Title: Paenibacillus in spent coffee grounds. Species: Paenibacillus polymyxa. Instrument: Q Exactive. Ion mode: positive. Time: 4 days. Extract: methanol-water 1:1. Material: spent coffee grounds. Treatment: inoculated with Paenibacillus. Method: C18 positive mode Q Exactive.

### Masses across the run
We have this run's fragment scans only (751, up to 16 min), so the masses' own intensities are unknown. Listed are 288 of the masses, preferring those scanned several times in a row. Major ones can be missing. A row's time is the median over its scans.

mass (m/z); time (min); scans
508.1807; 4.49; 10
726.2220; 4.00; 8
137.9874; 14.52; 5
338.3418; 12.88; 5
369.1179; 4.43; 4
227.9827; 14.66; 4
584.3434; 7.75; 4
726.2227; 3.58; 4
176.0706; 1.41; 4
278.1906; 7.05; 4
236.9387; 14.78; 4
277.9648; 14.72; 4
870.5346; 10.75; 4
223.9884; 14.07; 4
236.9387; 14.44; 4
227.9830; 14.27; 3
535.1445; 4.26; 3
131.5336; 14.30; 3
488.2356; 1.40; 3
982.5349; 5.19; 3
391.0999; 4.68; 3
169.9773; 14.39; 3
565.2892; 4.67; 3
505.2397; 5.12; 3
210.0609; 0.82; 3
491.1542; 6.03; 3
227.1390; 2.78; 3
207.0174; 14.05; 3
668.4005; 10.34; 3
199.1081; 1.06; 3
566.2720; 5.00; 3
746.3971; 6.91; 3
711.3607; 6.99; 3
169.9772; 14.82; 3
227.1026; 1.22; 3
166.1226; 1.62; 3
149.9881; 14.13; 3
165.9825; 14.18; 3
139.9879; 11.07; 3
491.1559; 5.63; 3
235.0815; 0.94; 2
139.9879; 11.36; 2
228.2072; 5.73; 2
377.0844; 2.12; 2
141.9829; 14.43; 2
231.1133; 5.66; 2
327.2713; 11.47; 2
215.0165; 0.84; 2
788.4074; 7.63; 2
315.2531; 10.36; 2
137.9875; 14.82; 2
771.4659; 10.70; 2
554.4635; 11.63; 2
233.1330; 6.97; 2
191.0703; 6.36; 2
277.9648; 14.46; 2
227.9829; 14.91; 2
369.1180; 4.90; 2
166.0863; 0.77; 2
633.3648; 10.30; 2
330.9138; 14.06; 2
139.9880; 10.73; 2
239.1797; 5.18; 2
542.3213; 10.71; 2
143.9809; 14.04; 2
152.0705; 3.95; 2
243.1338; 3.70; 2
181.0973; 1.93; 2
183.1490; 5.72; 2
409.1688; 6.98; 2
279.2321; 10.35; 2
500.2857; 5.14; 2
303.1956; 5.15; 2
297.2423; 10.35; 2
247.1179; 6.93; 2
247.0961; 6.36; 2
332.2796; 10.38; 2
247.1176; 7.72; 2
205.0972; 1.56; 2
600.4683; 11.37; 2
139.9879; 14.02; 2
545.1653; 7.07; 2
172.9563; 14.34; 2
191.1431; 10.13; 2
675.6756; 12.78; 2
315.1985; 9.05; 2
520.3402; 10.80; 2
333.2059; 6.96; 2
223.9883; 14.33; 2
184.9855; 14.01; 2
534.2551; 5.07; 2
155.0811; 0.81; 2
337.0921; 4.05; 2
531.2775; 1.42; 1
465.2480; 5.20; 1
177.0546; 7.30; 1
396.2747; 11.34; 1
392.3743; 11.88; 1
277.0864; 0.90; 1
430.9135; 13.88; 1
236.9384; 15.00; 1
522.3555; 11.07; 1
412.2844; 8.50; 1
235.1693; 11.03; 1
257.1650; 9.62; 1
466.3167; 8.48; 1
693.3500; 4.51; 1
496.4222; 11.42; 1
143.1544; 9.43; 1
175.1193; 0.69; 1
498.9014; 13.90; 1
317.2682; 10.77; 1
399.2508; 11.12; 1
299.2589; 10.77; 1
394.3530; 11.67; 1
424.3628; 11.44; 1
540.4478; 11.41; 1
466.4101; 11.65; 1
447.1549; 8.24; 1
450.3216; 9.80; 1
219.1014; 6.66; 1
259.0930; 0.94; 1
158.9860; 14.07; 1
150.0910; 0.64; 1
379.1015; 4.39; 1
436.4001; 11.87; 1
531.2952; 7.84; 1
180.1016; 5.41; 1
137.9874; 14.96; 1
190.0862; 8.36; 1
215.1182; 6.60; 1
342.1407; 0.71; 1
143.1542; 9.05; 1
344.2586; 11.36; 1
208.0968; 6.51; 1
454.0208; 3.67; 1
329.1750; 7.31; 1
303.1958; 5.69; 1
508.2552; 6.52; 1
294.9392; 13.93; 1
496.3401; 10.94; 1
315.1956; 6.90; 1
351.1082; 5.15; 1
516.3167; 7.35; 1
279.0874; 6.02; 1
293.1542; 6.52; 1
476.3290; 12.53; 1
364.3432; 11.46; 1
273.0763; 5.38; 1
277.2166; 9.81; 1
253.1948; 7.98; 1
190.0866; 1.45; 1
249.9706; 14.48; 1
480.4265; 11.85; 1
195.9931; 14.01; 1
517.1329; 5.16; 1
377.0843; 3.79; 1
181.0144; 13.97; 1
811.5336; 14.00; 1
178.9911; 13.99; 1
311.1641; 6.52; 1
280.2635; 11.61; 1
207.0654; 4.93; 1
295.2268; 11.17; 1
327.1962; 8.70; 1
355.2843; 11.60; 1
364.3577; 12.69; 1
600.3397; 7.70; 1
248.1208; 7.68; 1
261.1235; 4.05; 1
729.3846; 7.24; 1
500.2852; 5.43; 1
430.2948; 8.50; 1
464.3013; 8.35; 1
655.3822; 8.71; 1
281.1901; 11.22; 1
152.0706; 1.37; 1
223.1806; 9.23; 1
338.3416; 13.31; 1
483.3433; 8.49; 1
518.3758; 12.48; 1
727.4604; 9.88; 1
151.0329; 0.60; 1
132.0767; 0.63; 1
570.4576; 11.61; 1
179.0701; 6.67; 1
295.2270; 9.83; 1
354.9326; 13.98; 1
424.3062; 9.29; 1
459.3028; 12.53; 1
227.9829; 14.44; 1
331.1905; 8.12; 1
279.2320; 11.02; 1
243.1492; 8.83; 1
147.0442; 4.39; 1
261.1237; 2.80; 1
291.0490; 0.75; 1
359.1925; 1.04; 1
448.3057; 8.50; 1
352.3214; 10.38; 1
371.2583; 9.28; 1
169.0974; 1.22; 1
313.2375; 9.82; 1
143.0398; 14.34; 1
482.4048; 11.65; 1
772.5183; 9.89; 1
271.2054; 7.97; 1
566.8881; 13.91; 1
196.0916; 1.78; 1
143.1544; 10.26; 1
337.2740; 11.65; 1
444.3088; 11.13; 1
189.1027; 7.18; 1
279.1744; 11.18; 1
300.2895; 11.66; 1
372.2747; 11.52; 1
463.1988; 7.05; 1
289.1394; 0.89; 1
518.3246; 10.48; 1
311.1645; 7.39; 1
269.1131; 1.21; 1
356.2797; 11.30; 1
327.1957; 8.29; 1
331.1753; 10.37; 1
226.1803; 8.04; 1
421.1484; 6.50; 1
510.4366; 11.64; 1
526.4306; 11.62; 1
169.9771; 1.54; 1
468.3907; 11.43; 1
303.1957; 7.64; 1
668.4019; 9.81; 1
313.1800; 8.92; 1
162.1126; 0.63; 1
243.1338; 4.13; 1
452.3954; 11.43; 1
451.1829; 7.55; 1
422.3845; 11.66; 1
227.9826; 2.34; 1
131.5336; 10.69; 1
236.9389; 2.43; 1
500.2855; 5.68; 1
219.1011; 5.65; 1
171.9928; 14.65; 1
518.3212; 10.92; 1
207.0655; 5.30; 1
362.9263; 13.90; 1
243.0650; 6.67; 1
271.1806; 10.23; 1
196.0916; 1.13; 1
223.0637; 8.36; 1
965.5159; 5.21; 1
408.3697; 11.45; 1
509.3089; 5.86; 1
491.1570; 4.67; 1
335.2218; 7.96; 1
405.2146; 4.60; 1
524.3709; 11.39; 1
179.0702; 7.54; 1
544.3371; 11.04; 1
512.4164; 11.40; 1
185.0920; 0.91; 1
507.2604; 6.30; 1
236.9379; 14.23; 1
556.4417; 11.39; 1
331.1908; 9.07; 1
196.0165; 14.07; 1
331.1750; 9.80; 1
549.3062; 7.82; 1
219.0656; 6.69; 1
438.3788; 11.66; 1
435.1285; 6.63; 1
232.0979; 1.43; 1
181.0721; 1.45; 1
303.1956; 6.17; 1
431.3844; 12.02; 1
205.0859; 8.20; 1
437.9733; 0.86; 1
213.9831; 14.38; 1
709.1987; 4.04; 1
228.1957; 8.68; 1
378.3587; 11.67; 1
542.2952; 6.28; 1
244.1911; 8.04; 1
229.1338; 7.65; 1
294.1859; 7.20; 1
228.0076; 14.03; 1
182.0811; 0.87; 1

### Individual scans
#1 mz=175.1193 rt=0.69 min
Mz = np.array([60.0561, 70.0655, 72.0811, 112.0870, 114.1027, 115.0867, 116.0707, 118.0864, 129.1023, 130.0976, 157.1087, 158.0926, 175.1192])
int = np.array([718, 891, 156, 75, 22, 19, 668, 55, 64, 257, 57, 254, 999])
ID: Arginine, C6H14N4O2, [M+H]+, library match (level 2). SMILES N=C(N)NCCCC(N)C(=O)O Regioisomers cannot be ruled out by MS2. Belongs to Organic acids and derivatives / Carboxylic acids and derivatives.
Annotated peaks:
70.0655 = C4H8N+
72.0811 = C4H10N+
112.0870 = C5H10N3+
114.1027 = C5H12N3+
115.0867 = C5H11N2O+
116.0707 = C5H10NO2+ (piece *CCCC(N)C(=O)O)
130.0976 = C5H12N3O+
157.1087 = C6H13N4O+
158.0926 = C6H12N3O2+
175.1192 = C6H15N4O2+ (precursor)

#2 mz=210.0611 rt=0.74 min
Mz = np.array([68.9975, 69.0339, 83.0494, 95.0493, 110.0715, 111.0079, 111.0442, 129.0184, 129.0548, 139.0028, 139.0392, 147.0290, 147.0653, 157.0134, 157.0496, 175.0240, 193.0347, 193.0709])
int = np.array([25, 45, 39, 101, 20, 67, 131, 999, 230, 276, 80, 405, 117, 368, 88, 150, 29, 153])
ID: [M+NH4]+, C6H8O7, O=C(O)CC(O)(CC(=O)O)C(=O)O, Citric acid [level 2] A positional isomer or stereoisomer could give the same spectrum. Class: Organic acids and derivatives / Carboxylic acids and derivatives.
Annotated peaks:
68.9975 = C3HO2+
69.0339 = C4H5O+
83.0494 = C5H7O+
111.0079 = C5H3O3+
129.0184 = C5H5O4+
147.0290 = C5H7O5+
157.0134 = C6H5O5+
175.0240 = C6H7O6+
193.0347 = C6H9O7+

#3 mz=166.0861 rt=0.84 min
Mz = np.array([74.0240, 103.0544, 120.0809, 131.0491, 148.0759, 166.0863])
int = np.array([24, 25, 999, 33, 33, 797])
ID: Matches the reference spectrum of Phenylalanine. Formula C9H11NO2, ion [M+H]+, structure NC(Cc1ccccc1)C(=O)O. Class: Organic acids and derivatives > Carboxylic acids and derivatives.
Annotated peaks:
103.0544 = C8H7+
120.0809 = C8H10N+
131.0491 = C9H7O+
166.0863 = C9H12NO2+ (precursor)

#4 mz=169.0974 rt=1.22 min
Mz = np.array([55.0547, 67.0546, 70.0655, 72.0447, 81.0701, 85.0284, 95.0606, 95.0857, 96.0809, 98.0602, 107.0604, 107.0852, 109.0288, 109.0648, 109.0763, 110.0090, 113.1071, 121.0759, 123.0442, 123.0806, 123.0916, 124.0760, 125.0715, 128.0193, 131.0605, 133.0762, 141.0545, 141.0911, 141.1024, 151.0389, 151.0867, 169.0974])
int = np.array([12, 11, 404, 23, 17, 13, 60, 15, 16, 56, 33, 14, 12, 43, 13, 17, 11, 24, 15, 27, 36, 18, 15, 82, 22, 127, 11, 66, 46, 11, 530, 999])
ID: [M+H]+ of C8H12N2O2; best candidate, uncertain: Cyclo(-Ala-Pro), CC1N=C(O)C2CCCN2C1=O.
Annotated peaks:
70.0655 = C4H8N+
72.0447 = C3H6NO+
95.0606 = C5H7N2+
98.0602 = C5H8NO+
107.0604 = C6H7N2+
109.0648 = C7H9O+
121.0759 = C7H9N2+
123.0916 = C7H11N2+
133.0762 = C8H9N2+
141.1024 = C7H13N2O+
151.0867 = C8H11N2O+
169.0974 = C8H13N2O2+ (precursor)
Ranked candidates for C8H12N2O2 [M+H]+:
Cyclo(-Ala-Pro), CC1N=C(O)C2CCCN2C1=O: 0.53
N-ethenyl-N-[2-[ethenyl(formyl)amino]ethyl]formamide, C=CN(C=O)CCN(C=C)C=O: 0.03
3-[2-[[(Z)-3-oxoprop-1-enyl]amino]ethylamino]prop-2-enal, O=CC=CNCCNC=CC=O: 0.03
none of these: 0.41

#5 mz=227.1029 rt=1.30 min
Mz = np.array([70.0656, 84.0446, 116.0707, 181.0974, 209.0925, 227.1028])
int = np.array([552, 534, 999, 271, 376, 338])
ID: Putatively PyroGlu-Pro (C10H14N2O4, [M+H]+): O=C1CCC(C(=O)N2CCCC2C(=O)O)N1 Isomers are not excluded. Belongs to Organic acids and derivatives > Carboxylic acids and derivatives.
Annotated peaks:
70.0656 = C4H8N+ pyrrolinium (proline/pyrrolidine immonium)
84.0446 = C4H6NO+ (piece *C1CCC(=O)N1)
116.0707 = C5H10NO2+
181.0974 = C9H13N2O2+
209.0925 = C10H13N2O3+
227.1028 = C10H15N2O4+ (precursor)

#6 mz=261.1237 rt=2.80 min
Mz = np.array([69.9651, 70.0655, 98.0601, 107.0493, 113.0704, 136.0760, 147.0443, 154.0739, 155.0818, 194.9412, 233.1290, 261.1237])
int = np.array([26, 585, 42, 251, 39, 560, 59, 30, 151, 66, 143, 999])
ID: Level 2: cyclo(tyrosyl-prolyl) | C14H16N2O3 | [M+H]+ | C12CCCN1C(=O)C(Cc1ccc(O)cc1)N=C2O A positional isomer or stereoisomer could give the same spectrum. Compound class: Organic acids and derivatives / Carboxylic acids and derivatives.
Annotated peaks:
70.0655 = C4H8N+ pyrrolinium (proline/pyrrolidine immonium)
98.0601 = C5H8NO+
107.0493 = C7H7O+ hydroxybenzyl
113.0704 = C5H9N2O+
136.0760 = C8H10NO+ tyrosine immonium
147.0443 = C9H7O2+
155.0818 = C7H11N2O2+ (piece *C1N=C(O)C2CCCN2C1=O)
233.1290 = C13H17N2O2+
261.1237 = C14H17N2O3+ (precursor)

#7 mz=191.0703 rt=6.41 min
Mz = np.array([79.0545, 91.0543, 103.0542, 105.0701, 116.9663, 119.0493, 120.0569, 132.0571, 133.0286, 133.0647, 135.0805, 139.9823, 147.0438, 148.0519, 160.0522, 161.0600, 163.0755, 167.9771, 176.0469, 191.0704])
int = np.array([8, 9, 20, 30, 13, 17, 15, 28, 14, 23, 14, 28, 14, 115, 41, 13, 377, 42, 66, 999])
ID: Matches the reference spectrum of 3,4-Dimethoxycinnamic acid. Formula C11H12O4, ion [M+H-H2O]+, structure COc1ccc(C=CC(=O)O)cc1OC. No standard was run, so an isomer is possible. Compound class: Phenylpropanoids and polyketides > Cinnamic acids and derivatives.
Annotated peaks:
79.0545 = C6H7+
103.0542 = C8H7+
105.0701 = C8H9+
119.0493 = C8H7O+
133.0286 = C8H5O2+
133.0647 = C9H9O+
135.0805 = C9H11O+
147.0438 = C9H7O2+ coumaroyl acylium
148.0519 = C9H8O2+•
160.0522 = C10H8O2+•
161.0600 = C10H9O2+
163.0755 = C10H11O2+
176.0469 = C10H8O3+•
191.0704 = C11H11O3+ (precursor)

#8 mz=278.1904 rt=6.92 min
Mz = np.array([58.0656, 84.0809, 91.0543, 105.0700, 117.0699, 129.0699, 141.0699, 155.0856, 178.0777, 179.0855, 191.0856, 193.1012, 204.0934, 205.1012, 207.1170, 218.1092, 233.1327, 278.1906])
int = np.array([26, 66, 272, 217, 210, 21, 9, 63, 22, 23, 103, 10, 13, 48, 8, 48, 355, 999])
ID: [M+H]+, C20H23N, C(C=C1c2ccccc2CCc2ccccc21)CN(C)C, Amitriptyline [level 2]. Compound class: Benzenoids / Dibenzocycloheptenes.
Annotated peaks:
58.0656 = C3H8N+ dimethyliminium
84.0809 = C5H10N+
91.0543 = C7H7+ benzyl/tropylium
105.0700 = C8H9+
117.0699 = C9H9+
129.0699 = C10H9+
141.0699 = C11H9+
155.0856 = C12H11+
179.0855 = C14H11+
191.0856 = C15H11+
193.1012 = C15H13+
205.1012 = C16H13+ (piece *C=C1c2ccccc2CCc2ccccc21)
207.1170 = C16H15+ (piece *C=C1c2ccccc2CCc2ccccc21)
218.1092 = C17H14+•
233.1327 = C18H17+
278.1906 = C20H24N+ (precursor)

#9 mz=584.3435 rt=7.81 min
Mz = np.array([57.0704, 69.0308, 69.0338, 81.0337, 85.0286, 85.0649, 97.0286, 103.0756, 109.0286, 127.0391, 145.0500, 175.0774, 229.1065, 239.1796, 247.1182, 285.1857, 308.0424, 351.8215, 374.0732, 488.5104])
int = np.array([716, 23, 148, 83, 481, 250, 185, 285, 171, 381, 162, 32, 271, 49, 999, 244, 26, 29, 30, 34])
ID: [M+NH4]+ of C30H46O10; a weak lead is C=C1C2CCC3C4(C)CC(OC5OC(COC(=O)CC(C)C)C(O)C(O)C5O)CC(C(=O)O)C4CCC3(C2)C1O or something close to it. Likely class: Prenol lipids.
Annotated peaks:
57.0704 = C4H9+
69.0338 = C4H5O+
81.0337 = C5H5O+
85.0286 = C4H5O2+
85.0649 = C5H9O+
97.0286 = C5H5O2+
103.0756 = C5H11O2+
109.0286 = C6H5O2+
127.0391 = C6H7O3+
145.0500 = C6H9O4+
229.1065 = C11H17O5+
239.1796 = C18H23+
247.1182 = C11H19O6+
285.1857 = C19H25O2+
Ranked candidates for C30H46O10 [M+NH4]+:
C=C1C2CCC3C4(C)CC(OC5OC(COC(=O)CC(C)C)C(O)C(O)C5O)CC(C(=O)O)C4CCC3(C2)C1O: 0.31
C=C1C2CCC3C4(C)CC(OC5OC(CO)C(O)C(O)C5OC(=O)CC(C)C)CC(C(=O)O)C4CCC3(C2)C1O: 0.30
none of these: 0.39

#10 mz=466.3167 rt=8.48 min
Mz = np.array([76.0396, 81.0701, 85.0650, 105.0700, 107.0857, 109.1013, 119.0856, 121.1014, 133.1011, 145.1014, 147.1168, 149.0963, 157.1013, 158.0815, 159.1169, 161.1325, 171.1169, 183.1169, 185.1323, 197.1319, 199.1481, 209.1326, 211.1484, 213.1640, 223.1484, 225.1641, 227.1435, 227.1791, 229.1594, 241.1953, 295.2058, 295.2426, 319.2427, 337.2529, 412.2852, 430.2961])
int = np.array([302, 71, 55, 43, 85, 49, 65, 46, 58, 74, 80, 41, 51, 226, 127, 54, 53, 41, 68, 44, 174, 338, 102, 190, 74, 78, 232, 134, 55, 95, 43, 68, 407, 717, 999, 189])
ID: C26H43NO6, seen as [M+H]+. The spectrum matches glycocholic acid, CC(CCC(=O)NCC(=O)O)C1CCC2C3C(O)CC4CC(O)CCC4(C)C3CC(O)C12C (MSI level 2). (Lipids and lipid-like molecules > Steroids and steroid derivatives).
Annotated peaks:
76.0396 = C2H6NO2+
81.0701 = C6H9+
85.0650 = C5H9O+
105.0700 = C8H9+
107.0857 = C8H11+
109.1013 = C8H13+
119.0856 = C9H11+
121.1014 = C9H13+
133.1011 = C10H13+
145.1014 = C11H13+
147.1168 = C11H15+
157.1013 = C12H13+
158.0815 = C7H12NO3+ (piece *C(C)CCC(=O)NCC(=O)O)
159.1169 = C12H15+
161.1325 = C12H17+
171.1169 = C13H15+
183.1169 = C14H15+
185.1323 = C14H17+
197.1319 = C15H17+
199.1481 = C15H19+
209.1326 = C16H17+
211.1484 = C16H19+
213.1640 = C16H21+
223.1484 = C17H19+
225.1641 = C17H21+
227.1435 = C16H19O+
227.1791 = C17H23+
241.1953 = C18H25+
319.2427 = C24H31+
337.2529 = C24H33O+
412.2852 = C26H38NO3+
430.2961 = C26H40NO4+

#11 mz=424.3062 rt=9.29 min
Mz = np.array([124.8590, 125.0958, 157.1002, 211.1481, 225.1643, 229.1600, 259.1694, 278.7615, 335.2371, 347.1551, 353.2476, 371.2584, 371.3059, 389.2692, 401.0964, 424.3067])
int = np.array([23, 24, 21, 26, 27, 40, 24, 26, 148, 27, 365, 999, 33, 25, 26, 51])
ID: [M+NH4]+ of C24H38O5; best candidate, uncertain: 3-Dehydrocholic acid, CC(CCC(=O)O)C1CCC2C3C(O)CC4CC(=O)CCC4(C)C3CC(O)C12C. Likely class: Steroids and steroid derivatives.
Annotated peaks:
335.2371 = C24H31O+
353.2476 = C24H33O2+
371.2584 = C24H35O3+
424.3067 = C24H42NO5+ (precursor)
Ranked candidates for C24H38O5 [M+NH4]+:
3-Dehydrocholic acid, CC(CCC(=O)O)C1CCC2C3C(O)CC4CC(=O)CCC4(C)C3CC(O)C12C: 0.68
none of these: 0.32

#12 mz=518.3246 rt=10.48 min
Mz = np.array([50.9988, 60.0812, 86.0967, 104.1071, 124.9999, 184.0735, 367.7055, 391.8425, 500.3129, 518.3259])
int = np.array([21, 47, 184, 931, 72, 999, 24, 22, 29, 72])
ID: Lipid: LPC 18:3 (C26H48NO7P, [M+H]+).
Annotated peaks:
60.0812 = C3H10N+
86.0967 = C5H12N+
104.1071 = C5H14NO+
124.9999 = C2H6O4P+
184.0735 = C5H15NO4P+
518.3259 = C26H49NO7P+ (precursor)

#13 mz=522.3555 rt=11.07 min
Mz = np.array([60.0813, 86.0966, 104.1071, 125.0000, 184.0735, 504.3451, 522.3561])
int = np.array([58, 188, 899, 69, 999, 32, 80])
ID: [M+H]+ of LPC 18:1, C26H52NO7P (rule-based lipid annotation).
Annotated peaks:
60.0813 = C3H10N+
86.0966 = C5H12N+
104.1071 = C5H14NO+
125.0000 = C2H6O4P+
184.0735 = C5H15NO4P+
522.3561 = C26H53NO7P+ (precursor)

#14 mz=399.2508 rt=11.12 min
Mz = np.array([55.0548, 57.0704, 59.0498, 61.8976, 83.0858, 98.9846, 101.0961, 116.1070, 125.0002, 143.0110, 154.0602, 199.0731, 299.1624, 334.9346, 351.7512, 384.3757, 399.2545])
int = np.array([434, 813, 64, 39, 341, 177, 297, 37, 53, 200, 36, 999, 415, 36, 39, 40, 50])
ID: Tri(butoxyethyl)phosphate, CCCCOCCOP(=O)(OCCOCCCC)OCCOCCCC; C18H39O7P, [M+H]+. No standard was run. Likely class: Organic phosphoric acids and derivatives.
Annotated peaks:
55.0548 = C4H7+
57.0704 = C4H9+ (piece *CCCC)
59.0498 = C3H7O+
83.0858 = C6H11+
98.9846 = H4O4P+
101.0961 = C6H13O+ (piece *CCOCCCC)
125.0002 = C2H6O4P+
143.0110 = C2H8O5P+
199.0731 = C6H16O5P+
299.1624 = C12H28O6P+ (piece *OP(=O)(OCCOCCCC)OCCOCCCC)
399.2545 = C18H40O7P+ (precursor)
Ranked candidates for C18H39O7P [M+H]+:
Tri(butoxyethyl)phosphate, CCCCOCCOP(=O)(OCCOCCCC)OCCOCCCC: 0.97
none of these: 0.03

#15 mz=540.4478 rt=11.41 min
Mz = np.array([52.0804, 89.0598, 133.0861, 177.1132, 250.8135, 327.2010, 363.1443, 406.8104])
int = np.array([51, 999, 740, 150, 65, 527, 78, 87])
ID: [M+NH4]+ of C28H58O8; a weak lead is CCCCCCCCCCCCCCOCCOCCOCCOCCOCCOCCOCCO or something close to it. Likely class: Organooxygen compounds.
Annotated peaks:
327.2010 = C14H31O8+

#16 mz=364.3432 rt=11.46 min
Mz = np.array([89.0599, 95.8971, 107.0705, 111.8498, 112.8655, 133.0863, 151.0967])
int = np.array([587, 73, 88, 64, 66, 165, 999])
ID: [M+NH4]+ of C20H42O4; a weak lead is 2-[2-(2-tetradecoxyethoxy)ethoxy]ethanol, CCCCCCCCCCCCCCOCCOCCOCCO or something close to it. Likely class: Organooxygen compounds.
Annotated peaks:
107.0705 = C4H11O3+
151.0967 = C6H15O4+

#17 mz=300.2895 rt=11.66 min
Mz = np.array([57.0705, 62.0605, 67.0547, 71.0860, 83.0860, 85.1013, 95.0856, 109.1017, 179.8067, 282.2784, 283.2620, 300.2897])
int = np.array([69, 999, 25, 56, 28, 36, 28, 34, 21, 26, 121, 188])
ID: Palmitoylethanolamide, C18H37NO2, [M+H]+, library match (level 2). SMILES CCCCCCCCCCCCCCCC(=O)NCCO Branching and double-bond position are not determined by this spectrum. Belongs to Organic acids and derivatives > Carboximidic acids and derivatives.
Annotated peaks:
57.0705 = C4H9+
62.0605 = C2H8NO+
67.0547 = C5H7+
71.0860 = C5H11+
83.0860 = C6H11+
85.1013 = C6H13+
95.0856 = C7H11+
109.1017 = C8H13+
282.2784 = C18H36NO+
300.2897 = C18H38NO2+ (precursor)

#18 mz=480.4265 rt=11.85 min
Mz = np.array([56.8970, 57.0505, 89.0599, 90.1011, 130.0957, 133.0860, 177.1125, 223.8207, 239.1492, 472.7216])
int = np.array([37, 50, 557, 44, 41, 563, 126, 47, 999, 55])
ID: [M+NH4]+ of C26H54O6; a weak lead is 2-[2-[2-[2-(2-hexadecoxyethoxy)ethoxy]ethoxy]ethoxy]ethanol, CCCCCCCCCCCCCCCCOCCOCCOCCOCCOCCO or something close to it. Likely class: Organooxygen compounds.
Annotated peaks:
239.1492 = C10H23O6+

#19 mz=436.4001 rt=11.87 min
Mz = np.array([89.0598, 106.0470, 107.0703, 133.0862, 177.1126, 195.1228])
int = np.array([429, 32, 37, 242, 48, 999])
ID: [M+NH4]+ of C24H50O5; a weak lead is 2-[2-[2-(2-hexadecoxyethoxy)ethoxy]ethoxy]ethanol, CCCCCCCCCCCCCCCCOCCOCCOCCOCCO or something close to it. Likely class: Organooxygen compounds.
Annotated peaks:
195.1228 = C8H19O5+

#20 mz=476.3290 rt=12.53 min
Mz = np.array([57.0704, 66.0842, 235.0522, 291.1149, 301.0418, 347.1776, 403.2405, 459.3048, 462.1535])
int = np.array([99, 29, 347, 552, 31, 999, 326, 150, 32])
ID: [M+NH4]+ of C28H43O3P; best candidate, uncertain: bis(2,4-ditert-butylphenyl) hydrogen phosphite, CC(C)(C)c1ccc(OP(O)Oc2ccc(C(C)(C)C)cc2C(C)(C)C)c(C(C)(C)C)c1. Likely class: Benzene and substituted derivatives.
Annotated peaks:
57.0704 = C4H9+
235.0522 = C12H12O3P+
291.1149 = C16H20O3P+
347.1776 = C20H28O3P+
403.2405 = C24H36O3P+
Ranked candidates for C28H43O3P [M+NH4]+:
bis(2,4-ditert-butylphenyl) hydrogen phosphite, CC(C)(C)c1ccc(OP(O)Oc2ccc(C(C)(C)C)cc2C(C)(C)C)c(C(C)(C)C)c1: 0.57
none of these: 0.43

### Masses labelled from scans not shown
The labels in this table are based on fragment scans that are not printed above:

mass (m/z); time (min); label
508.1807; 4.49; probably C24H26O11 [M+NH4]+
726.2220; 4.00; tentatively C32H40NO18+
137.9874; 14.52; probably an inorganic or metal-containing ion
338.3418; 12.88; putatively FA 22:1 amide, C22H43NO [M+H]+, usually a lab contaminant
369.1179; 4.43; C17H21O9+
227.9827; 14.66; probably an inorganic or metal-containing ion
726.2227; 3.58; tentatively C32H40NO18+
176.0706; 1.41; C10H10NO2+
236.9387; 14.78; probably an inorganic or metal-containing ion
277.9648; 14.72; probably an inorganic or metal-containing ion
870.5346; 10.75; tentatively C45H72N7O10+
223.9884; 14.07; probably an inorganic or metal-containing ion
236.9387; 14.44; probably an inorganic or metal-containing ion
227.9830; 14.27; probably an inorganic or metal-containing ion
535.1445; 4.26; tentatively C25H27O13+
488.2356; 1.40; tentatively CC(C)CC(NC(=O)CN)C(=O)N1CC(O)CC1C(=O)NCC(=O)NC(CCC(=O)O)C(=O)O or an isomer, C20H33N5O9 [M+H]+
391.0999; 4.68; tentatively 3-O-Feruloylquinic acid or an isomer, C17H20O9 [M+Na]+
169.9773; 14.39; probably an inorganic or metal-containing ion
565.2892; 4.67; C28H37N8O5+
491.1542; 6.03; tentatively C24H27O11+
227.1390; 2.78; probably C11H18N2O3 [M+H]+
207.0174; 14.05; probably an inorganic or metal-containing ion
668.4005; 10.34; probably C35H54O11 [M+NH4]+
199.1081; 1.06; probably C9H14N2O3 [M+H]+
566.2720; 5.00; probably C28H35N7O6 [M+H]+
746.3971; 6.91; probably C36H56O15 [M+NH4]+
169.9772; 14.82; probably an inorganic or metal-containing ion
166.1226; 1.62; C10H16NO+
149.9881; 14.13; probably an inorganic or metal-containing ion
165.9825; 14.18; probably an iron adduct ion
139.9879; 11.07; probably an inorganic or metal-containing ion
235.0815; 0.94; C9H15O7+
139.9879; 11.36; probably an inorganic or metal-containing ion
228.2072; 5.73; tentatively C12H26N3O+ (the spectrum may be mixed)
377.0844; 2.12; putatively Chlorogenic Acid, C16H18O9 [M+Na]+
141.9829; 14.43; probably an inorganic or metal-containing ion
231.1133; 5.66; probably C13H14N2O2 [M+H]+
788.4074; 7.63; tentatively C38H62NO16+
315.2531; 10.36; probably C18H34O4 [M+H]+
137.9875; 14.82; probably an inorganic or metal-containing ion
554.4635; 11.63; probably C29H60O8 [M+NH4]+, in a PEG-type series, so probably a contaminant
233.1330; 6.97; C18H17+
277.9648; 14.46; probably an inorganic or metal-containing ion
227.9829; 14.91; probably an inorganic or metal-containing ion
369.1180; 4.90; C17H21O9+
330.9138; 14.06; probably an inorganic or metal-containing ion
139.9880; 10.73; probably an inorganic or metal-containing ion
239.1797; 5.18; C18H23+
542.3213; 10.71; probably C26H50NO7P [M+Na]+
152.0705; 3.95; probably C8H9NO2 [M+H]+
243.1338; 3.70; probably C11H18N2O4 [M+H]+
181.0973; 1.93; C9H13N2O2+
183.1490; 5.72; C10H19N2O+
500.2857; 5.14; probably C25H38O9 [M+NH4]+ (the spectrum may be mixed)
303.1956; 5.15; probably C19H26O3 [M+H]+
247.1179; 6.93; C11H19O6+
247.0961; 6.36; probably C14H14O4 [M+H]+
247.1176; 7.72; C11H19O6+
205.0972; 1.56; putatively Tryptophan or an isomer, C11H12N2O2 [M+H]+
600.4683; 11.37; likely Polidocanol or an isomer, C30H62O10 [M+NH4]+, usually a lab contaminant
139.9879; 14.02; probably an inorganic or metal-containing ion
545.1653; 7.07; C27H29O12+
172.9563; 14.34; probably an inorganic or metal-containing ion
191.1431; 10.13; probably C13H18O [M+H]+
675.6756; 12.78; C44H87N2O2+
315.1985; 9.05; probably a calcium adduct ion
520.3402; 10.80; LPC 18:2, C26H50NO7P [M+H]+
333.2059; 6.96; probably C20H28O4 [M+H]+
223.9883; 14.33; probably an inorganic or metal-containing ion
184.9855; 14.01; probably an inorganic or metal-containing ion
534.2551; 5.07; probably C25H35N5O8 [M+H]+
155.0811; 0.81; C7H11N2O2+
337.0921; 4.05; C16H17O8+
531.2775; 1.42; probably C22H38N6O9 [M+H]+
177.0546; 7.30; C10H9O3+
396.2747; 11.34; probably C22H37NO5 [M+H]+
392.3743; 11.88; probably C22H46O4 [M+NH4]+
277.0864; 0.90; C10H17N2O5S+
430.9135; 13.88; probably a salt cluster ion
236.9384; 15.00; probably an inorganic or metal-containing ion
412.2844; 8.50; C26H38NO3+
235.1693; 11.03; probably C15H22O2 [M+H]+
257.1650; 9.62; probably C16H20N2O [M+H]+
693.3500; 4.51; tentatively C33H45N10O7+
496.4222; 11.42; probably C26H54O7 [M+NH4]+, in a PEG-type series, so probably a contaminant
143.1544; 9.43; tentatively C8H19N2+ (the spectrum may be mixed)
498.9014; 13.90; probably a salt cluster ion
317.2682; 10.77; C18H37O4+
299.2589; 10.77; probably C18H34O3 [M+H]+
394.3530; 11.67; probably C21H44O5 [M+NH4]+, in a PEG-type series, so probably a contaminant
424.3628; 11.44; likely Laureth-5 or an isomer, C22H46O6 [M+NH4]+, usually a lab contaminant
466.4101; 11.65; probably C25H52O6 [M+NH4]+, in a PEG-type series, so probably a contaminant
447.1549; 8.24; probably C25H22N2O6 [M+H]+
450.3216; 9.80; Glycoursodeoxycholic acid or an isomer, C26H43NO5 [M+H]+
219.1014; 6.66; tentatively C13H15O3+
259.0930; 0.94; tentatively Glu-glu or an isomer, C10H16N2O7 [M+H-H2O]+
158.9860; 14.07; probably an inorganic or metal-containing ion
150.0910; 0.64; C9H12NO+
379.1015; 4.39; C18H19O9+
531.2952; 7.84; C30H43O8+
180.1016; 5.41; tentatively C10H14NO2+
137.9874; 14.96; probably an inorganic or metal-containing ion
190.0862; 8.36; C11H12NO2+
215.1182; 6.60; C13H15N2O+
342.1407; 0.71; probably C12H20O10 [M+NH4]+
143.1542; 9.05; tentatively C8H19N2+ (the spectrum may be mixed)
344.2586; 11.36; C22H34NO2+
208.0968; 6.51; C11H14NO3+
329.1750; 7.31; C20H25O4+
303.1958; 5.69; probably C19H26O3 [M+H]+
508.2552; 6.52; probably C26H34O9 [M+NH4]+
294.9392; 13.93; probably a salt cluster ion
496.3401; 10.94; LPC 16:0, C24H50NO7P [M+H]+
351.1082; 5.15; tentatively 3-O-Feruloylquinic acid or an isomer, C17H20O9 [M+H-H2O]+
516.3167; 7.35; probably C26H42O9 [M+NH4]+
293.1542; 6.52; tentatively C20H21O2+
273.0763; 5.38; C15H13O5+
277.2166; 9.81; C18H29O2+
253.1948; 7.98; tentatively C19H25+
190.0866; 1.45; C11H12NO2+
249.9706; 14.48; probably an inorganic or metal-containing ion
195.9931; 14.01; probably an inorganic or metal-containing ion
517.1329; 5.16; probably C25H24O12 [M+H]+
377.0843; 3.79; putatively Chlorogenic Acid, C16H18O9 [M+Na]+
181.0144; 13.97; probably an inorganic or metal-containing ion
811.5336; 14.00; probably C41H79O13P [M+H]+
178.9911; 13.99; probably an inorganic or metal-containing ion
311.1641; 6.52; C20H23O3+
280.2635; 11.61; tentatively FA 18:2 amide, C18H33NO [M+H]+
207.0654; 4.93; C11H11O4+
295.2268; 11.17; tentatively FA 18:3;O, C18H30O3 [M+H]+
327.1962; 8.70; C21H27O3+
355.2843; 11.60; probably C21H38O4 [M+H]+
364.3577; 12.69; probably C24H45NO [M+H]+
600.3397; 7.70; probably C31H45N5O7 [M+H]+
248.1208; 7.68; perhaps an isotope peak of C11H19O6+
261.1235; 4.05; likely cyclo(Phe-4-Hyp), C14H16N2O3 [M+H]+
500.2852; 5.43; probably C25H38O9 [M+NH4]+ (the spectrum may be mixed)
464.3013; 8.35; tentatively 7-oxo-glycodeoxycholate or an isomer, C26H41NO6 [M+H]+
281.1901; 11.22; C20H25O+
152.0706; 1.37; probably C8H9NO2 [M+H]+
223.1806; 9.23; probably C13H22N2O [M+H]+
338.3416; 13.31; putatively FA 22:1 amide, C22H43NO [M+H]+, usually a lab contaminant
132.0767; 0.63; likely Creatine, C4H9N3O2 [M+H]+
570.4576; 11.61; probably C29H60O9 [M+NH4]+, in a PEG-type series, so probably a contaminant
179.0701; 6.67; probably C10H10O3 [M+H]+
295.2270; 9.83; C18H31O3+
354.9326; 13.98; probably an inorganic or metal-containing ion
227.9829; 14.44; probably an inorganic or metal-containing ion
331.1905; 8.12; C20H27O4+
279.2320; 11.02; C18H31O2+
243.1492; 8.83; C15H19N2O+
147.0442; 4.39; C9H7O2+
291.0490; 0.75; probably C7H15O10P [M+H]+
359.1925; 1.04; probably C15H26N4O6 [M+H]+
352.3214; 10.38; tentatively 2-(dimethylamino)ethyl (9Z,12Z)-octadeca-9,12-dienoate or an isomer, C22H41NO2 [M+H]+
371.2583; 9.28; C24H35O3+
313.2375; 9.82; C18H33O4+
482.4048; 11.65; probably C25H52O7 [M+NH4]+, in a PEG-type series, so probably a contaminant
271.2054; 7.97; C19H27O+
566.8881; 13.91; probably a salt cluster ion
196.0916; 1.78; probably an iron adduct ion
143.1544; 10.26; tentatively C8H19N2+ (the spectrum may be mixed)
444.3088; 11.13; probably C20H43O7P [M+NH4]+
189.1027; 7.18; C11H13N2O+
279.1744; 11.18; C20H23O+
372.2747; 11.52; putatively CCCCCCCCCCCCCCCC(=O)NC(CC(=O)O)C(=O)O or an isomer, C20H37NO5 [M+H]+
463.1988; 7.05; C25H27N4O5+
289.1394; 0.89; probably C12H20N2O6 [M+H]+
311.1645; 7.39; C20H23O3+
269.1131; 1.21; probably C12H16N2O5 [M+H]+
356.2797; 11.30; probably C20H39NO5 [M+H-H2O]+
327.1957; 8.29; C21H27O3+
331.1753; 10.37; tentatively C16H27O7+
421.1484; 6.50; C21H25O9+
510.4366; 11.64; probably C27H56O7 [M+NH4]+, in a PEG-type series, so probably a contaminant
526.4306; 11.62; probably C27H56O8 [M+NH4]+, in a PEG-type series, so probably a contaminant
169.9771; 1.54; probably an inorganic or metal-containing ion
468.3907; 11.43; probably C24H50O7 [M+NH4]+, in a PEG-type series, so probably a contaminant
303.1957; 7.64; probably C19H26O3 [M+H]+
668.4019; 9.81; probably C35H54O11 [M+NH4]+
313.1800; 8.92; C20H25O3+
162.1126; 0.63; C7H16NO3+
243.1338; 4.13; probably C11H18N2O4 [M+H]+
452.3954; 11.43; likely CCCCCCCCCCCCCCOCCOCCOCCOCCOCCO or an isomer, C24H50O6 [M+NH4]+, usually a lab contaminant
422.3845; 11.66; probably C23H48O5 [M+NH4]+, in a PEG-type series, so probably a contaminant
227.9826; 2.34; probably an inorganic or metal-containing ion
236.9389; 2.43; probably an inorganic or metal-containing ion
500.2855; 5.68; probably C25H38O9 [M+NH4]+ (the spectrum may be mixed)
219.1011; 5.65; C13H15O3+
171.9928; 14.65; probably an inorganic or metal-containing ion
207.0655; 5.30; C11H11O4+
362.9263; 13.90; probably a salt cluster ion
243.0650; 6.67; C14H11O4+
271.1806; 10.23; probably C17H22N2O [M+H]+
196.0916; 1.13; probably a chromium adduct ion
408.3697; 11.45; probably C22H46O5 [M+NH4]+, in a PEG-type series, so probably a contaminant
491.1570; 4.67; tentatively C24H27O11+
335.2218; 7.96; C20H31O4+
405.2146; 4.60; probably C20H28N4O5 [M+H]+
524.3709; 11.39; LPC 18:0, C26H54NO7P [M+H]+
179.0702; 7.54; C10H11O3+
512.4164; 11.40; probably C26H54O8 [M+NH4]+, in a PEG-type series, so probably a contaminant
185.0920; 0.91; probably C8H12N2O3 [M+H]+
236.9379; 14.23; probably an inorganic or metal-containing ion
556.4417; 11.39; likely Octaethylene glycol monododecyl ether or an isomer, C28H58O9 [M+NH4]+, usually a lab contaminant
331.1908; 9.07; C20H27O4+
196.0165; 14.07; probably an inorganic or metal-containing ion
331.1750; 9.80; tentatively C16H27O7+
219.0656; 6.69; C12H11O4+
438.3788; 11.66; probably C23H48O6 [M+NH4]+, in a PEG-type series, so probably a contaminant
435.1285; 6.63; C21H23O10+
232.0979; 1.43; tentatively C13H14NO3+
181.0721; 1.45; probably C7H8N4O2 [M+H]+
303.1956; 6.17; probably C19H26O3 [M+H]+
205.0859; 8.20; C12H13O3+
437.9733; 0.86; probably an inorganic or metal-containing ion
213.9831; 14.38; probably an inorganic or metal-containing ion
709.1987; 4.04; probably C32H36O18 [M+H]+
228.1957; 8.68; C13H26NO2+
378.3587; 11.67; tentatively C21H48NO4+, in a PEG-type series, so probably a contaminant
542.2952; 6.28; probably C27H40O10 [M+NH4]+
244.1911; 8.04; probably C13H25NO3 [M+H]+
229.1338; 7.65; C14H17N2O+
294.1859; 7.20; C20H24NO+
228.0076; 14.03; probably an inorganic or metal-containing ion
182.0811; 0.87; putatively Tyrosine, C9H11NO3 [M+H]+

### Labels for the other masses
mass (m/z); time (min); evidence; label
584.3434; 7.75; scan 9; tentatively C=C1C2CCC3C4(C)CC(OC5OC(COC(=O)CC(C)C)C(O)C(O)C5O)CC(C(=O)O)C4CCC3(C2)C1O or an isomer, C30H46O10 [M+NH4]+
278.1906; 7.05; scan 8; putatively Amitriptyline, C20H23N [M+H]+
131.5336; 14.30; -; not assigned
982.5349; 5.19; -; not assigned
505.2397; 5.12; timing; probably [M+Na]+ of the molecule that gives 500.2857 (C25H38O9)
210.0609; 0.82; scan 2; putatively Citric acid, C6H8O7 [M+NH4]+
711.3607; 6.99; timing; probably [M+H-H2O]+ of the molecule that gives 746.3971 (C36H56O15)
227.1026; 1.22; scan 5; putatively PyroGlu-Pro, C10H14N2O4 [M+H]+
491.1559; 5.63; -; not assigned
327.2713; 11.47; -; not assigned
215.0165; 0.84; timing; probably [M+Na]+ of the molecule that gives 210.0609 (putatively Citric acid)
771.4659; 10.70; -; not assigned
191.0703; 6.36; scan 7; putatively 3,4-Dimethoxycinnamic acid, C11H12O4 [M+H-H2O]+
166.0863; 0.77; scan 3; putatively Phenylalanine, C9H11NO2 [M+H]+
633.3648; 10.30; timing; probably [M+H-H2O]+ of the molecule that gives 668.4005 (C35H54O11)
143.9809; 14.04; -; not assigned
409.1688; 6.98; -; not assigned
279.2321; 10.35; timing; probably [M+H-2H2O]+ of the molecule that gives 315.2531 (C18H34O4)
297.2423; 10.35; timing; probably [M+H-H2O]+ of the molecule that gives 315.2531 (C18H34O4)
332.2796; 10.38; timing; probably [M+NH4]+ of the molecule that gives 315.2531 (C18H34O4)
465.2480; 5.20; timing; probably [M+H-H2O]+ of the molecule that gives 500.2857 (C25H38O9)
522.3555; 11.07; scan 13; LPC 18:1, C26H52NO7P [M+H]+
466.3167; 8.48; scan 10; putatively glycocholic acid, C26H43NO6 [M+H]+
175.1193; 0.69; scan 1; putatively Arginine, C6H14N4O2 [M+H]+
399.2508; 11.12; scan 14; Tri(butoxyethyl)phosphate, C18H39O7P [M+H]+, usually a lab contaminant
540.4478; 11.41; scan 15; tentatively CCCCCCCCCCCCCCOCCOCCOCCOCCOCCOCCOCCO or an isomer, C28H58O8 [M+NH4]+, usually a lab contaminant
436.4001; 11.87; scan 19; tentatively 2-[2-[2-(2-hexadecoxyethoxy)ethoxy]ethoxy]ethanol or an isomer, C24H50O5 [M+NH4]+, usually a lab contaminant
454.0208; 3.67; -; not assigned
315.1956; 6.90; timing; probably [M+H-H2O]+ of the molecule that gives 333.2059 (C20H28O4)
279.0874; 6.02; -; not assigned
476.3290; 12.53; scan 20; tentatively bis(2,4-ditert-butylphenyl) hydrogen phosphite, C28H43O3P [M+NH4]+, usually a lab contaminant
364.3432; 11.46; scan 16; tentatively 2-[2-(2-tetradecoxyethoxy)ethoxy]ethanol or an isomer, C20H42O4 [M+NH4]+, usually a lab contaminant
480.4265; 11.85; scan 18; tentatively 2-[2-[2-[2-(2-hexadecoxyethoxy)ethoxy]ethoxy]ethoxy]ethanol or an isomer, C26H54O6 [M+NH4]+, usually a lab contaminant
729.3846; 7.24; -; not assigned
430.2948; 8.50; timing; probably [M+H-2H2O]+ of the molecule that gives 466.3167 (putatively glycocholic acid)
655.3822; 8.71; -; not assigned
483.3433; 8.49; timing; probably [M+NH4]+ of the molecule that gives 466.3167 (putatively glycocholic acid)
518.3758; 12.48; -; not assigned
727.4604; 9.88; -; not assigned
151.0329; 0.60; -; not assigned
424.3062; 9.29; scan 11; tentatively 3-Dehydrocholic acid, C24H38O5 [M+NH4]+
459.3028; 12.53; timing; probably [M+H]+ of the molecule that gives 476.3290 (C28H43O3P), usually a lab contaminant
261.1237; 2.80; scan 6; putatively cyclo(tyrosyl-prolyl), C14H16N2O3 [M+H]+
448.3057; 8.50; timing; probably [M+H-H2O]+ of the molecule that gives 466.3167 (putatively glycocholic acid)
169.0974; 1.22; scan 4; tentatively Cyclo(-Ala-Pro), C8H12N2O2 [M+H]+
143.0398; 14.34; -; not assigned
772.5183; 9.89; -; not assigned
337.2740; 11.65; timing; probably [M+H-H2O]+ of the molecule that gives 355.2843 (C21H38O4)
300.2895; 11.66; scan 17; putatively Palmitoylethanolamide or an isomer, C18H37NO2 [M+H]+
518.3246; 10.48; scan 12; LPC 18:3, C26H48NO7P [M+H]+
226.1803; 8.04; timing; probably [M+H-H2O]+ of the molecule that gives 244.1911 (C13H25NO3)
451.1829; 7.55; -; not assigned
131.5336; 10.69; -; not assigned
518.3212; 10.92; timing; probably [M+Na]+ of the molecule that gives 496.3401 (LPC 16:0)
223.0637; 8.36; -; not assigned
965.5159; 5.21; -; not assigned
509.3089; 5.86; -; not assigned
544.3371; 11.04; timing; probably [M+Na]+ of the molecule that gives 522.3555 (LPC 18:1)
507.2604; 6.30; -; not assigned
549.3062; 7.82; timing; probably [M+H-H2O]+ of the molecule that gives 584.3434 (C30H46O10)
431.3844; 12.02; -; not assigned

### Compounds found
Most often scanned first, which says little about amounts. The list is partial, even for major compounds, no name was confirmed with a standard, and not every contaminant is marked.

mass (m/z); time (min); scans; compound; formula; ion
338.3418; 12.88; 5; putatively FA 22:1 amide, usually a lab contaminant; C22H43NO; [M+H]+
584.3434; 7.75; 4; tentatively C=C1C2CCC3C4(C)CC(OC5OC(COC(=O)CC(C)C)C(O)C(O)C5O)CC(C(=O)O)C4CCC3(C2)C1O or an isomer; C30H46O10; [M+NH4]+
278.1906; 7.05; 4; putatively Amitriptyline; C20H23N; [M+H]+
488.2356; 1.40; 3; tentatively CC(C)CC(NC(=O)CN)C(=O)N1CC(O)CC1C(=O)NCC(=O)NC(CCC(=O)O)C(=O)O or an isomer; C20H33N5O9; [M+H]+
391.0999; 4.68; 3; tentatively 3-O-Feruloylquinic acid or an isomer; C17H20O9; [M+Na]+
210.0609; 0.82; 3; putatively Citric acid; C6H8O7; [M+NH4]+
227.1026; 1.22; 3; putatively PyroGlu-Pro; C10H14N2O4; [M+H]+
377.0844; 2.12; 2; putatively Chlorogenic Acid; C16H18O9; [M+Na]+
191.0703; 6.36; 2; putatively 3,4-Dimethoxycinnamic acid; C11H12O4; [M+H-H2O]+
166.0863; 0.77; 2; putatively Phenylalanine; C9H11NO2; [M+H]+
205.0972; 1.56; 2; putatively Tryptophan or an isomer; C11H12N2O2; [M+H]+
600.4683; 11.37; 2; likely Polidocanol or an isomer, usually a lab contaminant; C30H62O10; [M+NH4]+
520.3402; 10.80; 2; LPC 18:2; C26H50NO7P; [M+H]+
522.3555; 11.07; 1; LPC 18:1; C26H52NO7P; [M+H]+
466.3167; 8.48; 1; putatively glycocholic acid; C26H43NO6; [M+H]+
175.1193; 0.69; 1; putatively Arginine; C6H14N4O2; [M+H]+
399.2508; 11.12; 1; Tri(butoxyethyl)phosphate, usually a lab contaminant; C18H39O7P; [M+H]+
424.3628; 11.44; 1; likely Laureth-5 or an isomer, usually a lab contaminant; C22H46O6; [M+NH4]+
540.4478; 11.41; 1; tentatively CCCCCCCCCCCCCCOCCOCCOCCOCCOCCOCCOCCO or an isomer, usually a lab contaminant; C28H58O8; [M+NH4]+
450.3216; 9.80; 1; Glycoursodeoxycholic acid or an isomer; C26H43NO5; [M+H]+
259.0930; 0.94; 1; tentatively Glu-glu or an isomer; C10H16N2O7; [M+H-H2O]+
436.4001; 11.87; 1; tentatively 2-[2-[2-(2-hexadecoxyethoxy)ethoxy]ethoxy]ethanol or an isomer, usually a lab contaminant; C24H50O5; [M+NH4]+
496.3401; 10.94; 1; LPC 16:0; C24H50NO7P; [M+H]+
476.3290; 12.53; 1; tentatively bis(2,4-ditert-butylphenyl) hydrogen phosphite, usually a lab contaminant; C28H43O3P; [M+NH4]+
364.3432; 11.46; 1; tentatively 2-[2-(2-tetradecoxyethoxy)ethoxy]ethanol or an isomer, usually a lab contaminant; C20H42O4; [M+NH4]+
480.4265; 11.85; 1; tentatively 2-[2-[2-[2-(2-hexadecoxyethoxy)ethoxy]ethoxy]ethoxy]ethanol or an isomer, usually a lab contaminant; C26H54O6; [M+NH4]+
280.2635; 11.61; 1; tentatively FA 18:2 amide; C18H33NO; [M+H]+
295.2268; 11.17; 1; tentatively FA 18:3;O; C18H30O3; [M+H]+
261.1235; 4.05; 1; likely cyclo(Phe-4-Hyp); C14H16N2O3; [M+H]+
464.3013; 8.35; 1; tentatively 7-oxo-glycodeoxycholate or an isomer; C26H41NO6; [M+H]+
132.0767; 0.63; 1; likely Creatine; C4H9N3O2; [M+H]+
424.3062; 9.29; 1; tentatively 3-Dehydrocholic acid; C24H38O5; [M+NH4]+
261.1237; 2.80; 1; putatively cyclo(tyrosyl-prolyl); C14H16N2O3; [M+H]+
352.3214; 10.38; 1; tentatively 2-(dimethylamino)ethyl (9Z,12Z)-octadeca-9,12-dienoate or an isomer; C22H41NO2; [M+H]+
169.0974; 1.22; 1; tentatively Cyclo(-Ala-Pro); C8H12N2O2; [M+H]+
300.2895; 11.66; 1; putatively Palmitoylethanolamide or an isomer; C18H37NO2; [M+H]+
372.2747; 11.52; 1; putatively CCCCCCCCCCCCCCCC(=O)NC(CC(=O)O)C(=O)O or an isomer; C20H37NO5; [M+H]+
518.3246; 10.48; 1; LPC 18:3; C26H48NO7P; [M+H]+
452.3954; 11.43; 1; likely CCCCCCCCCCCCCCOCCOCCOCCOCCOCCO or an isomer, usually a lab contaminant; C24H50O6; [M+NH4]+
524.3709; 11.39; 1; LPC 18:0; C26H54NO7P; [M+H]+
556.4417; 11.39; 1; likely Octaethylene glycol monododecyl ether or an isomer, usually a lab contaminant; C28H58O9; [M+NH4]+
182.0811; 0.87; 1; putatively Tyrosine; C9H11NO3; [M+H]+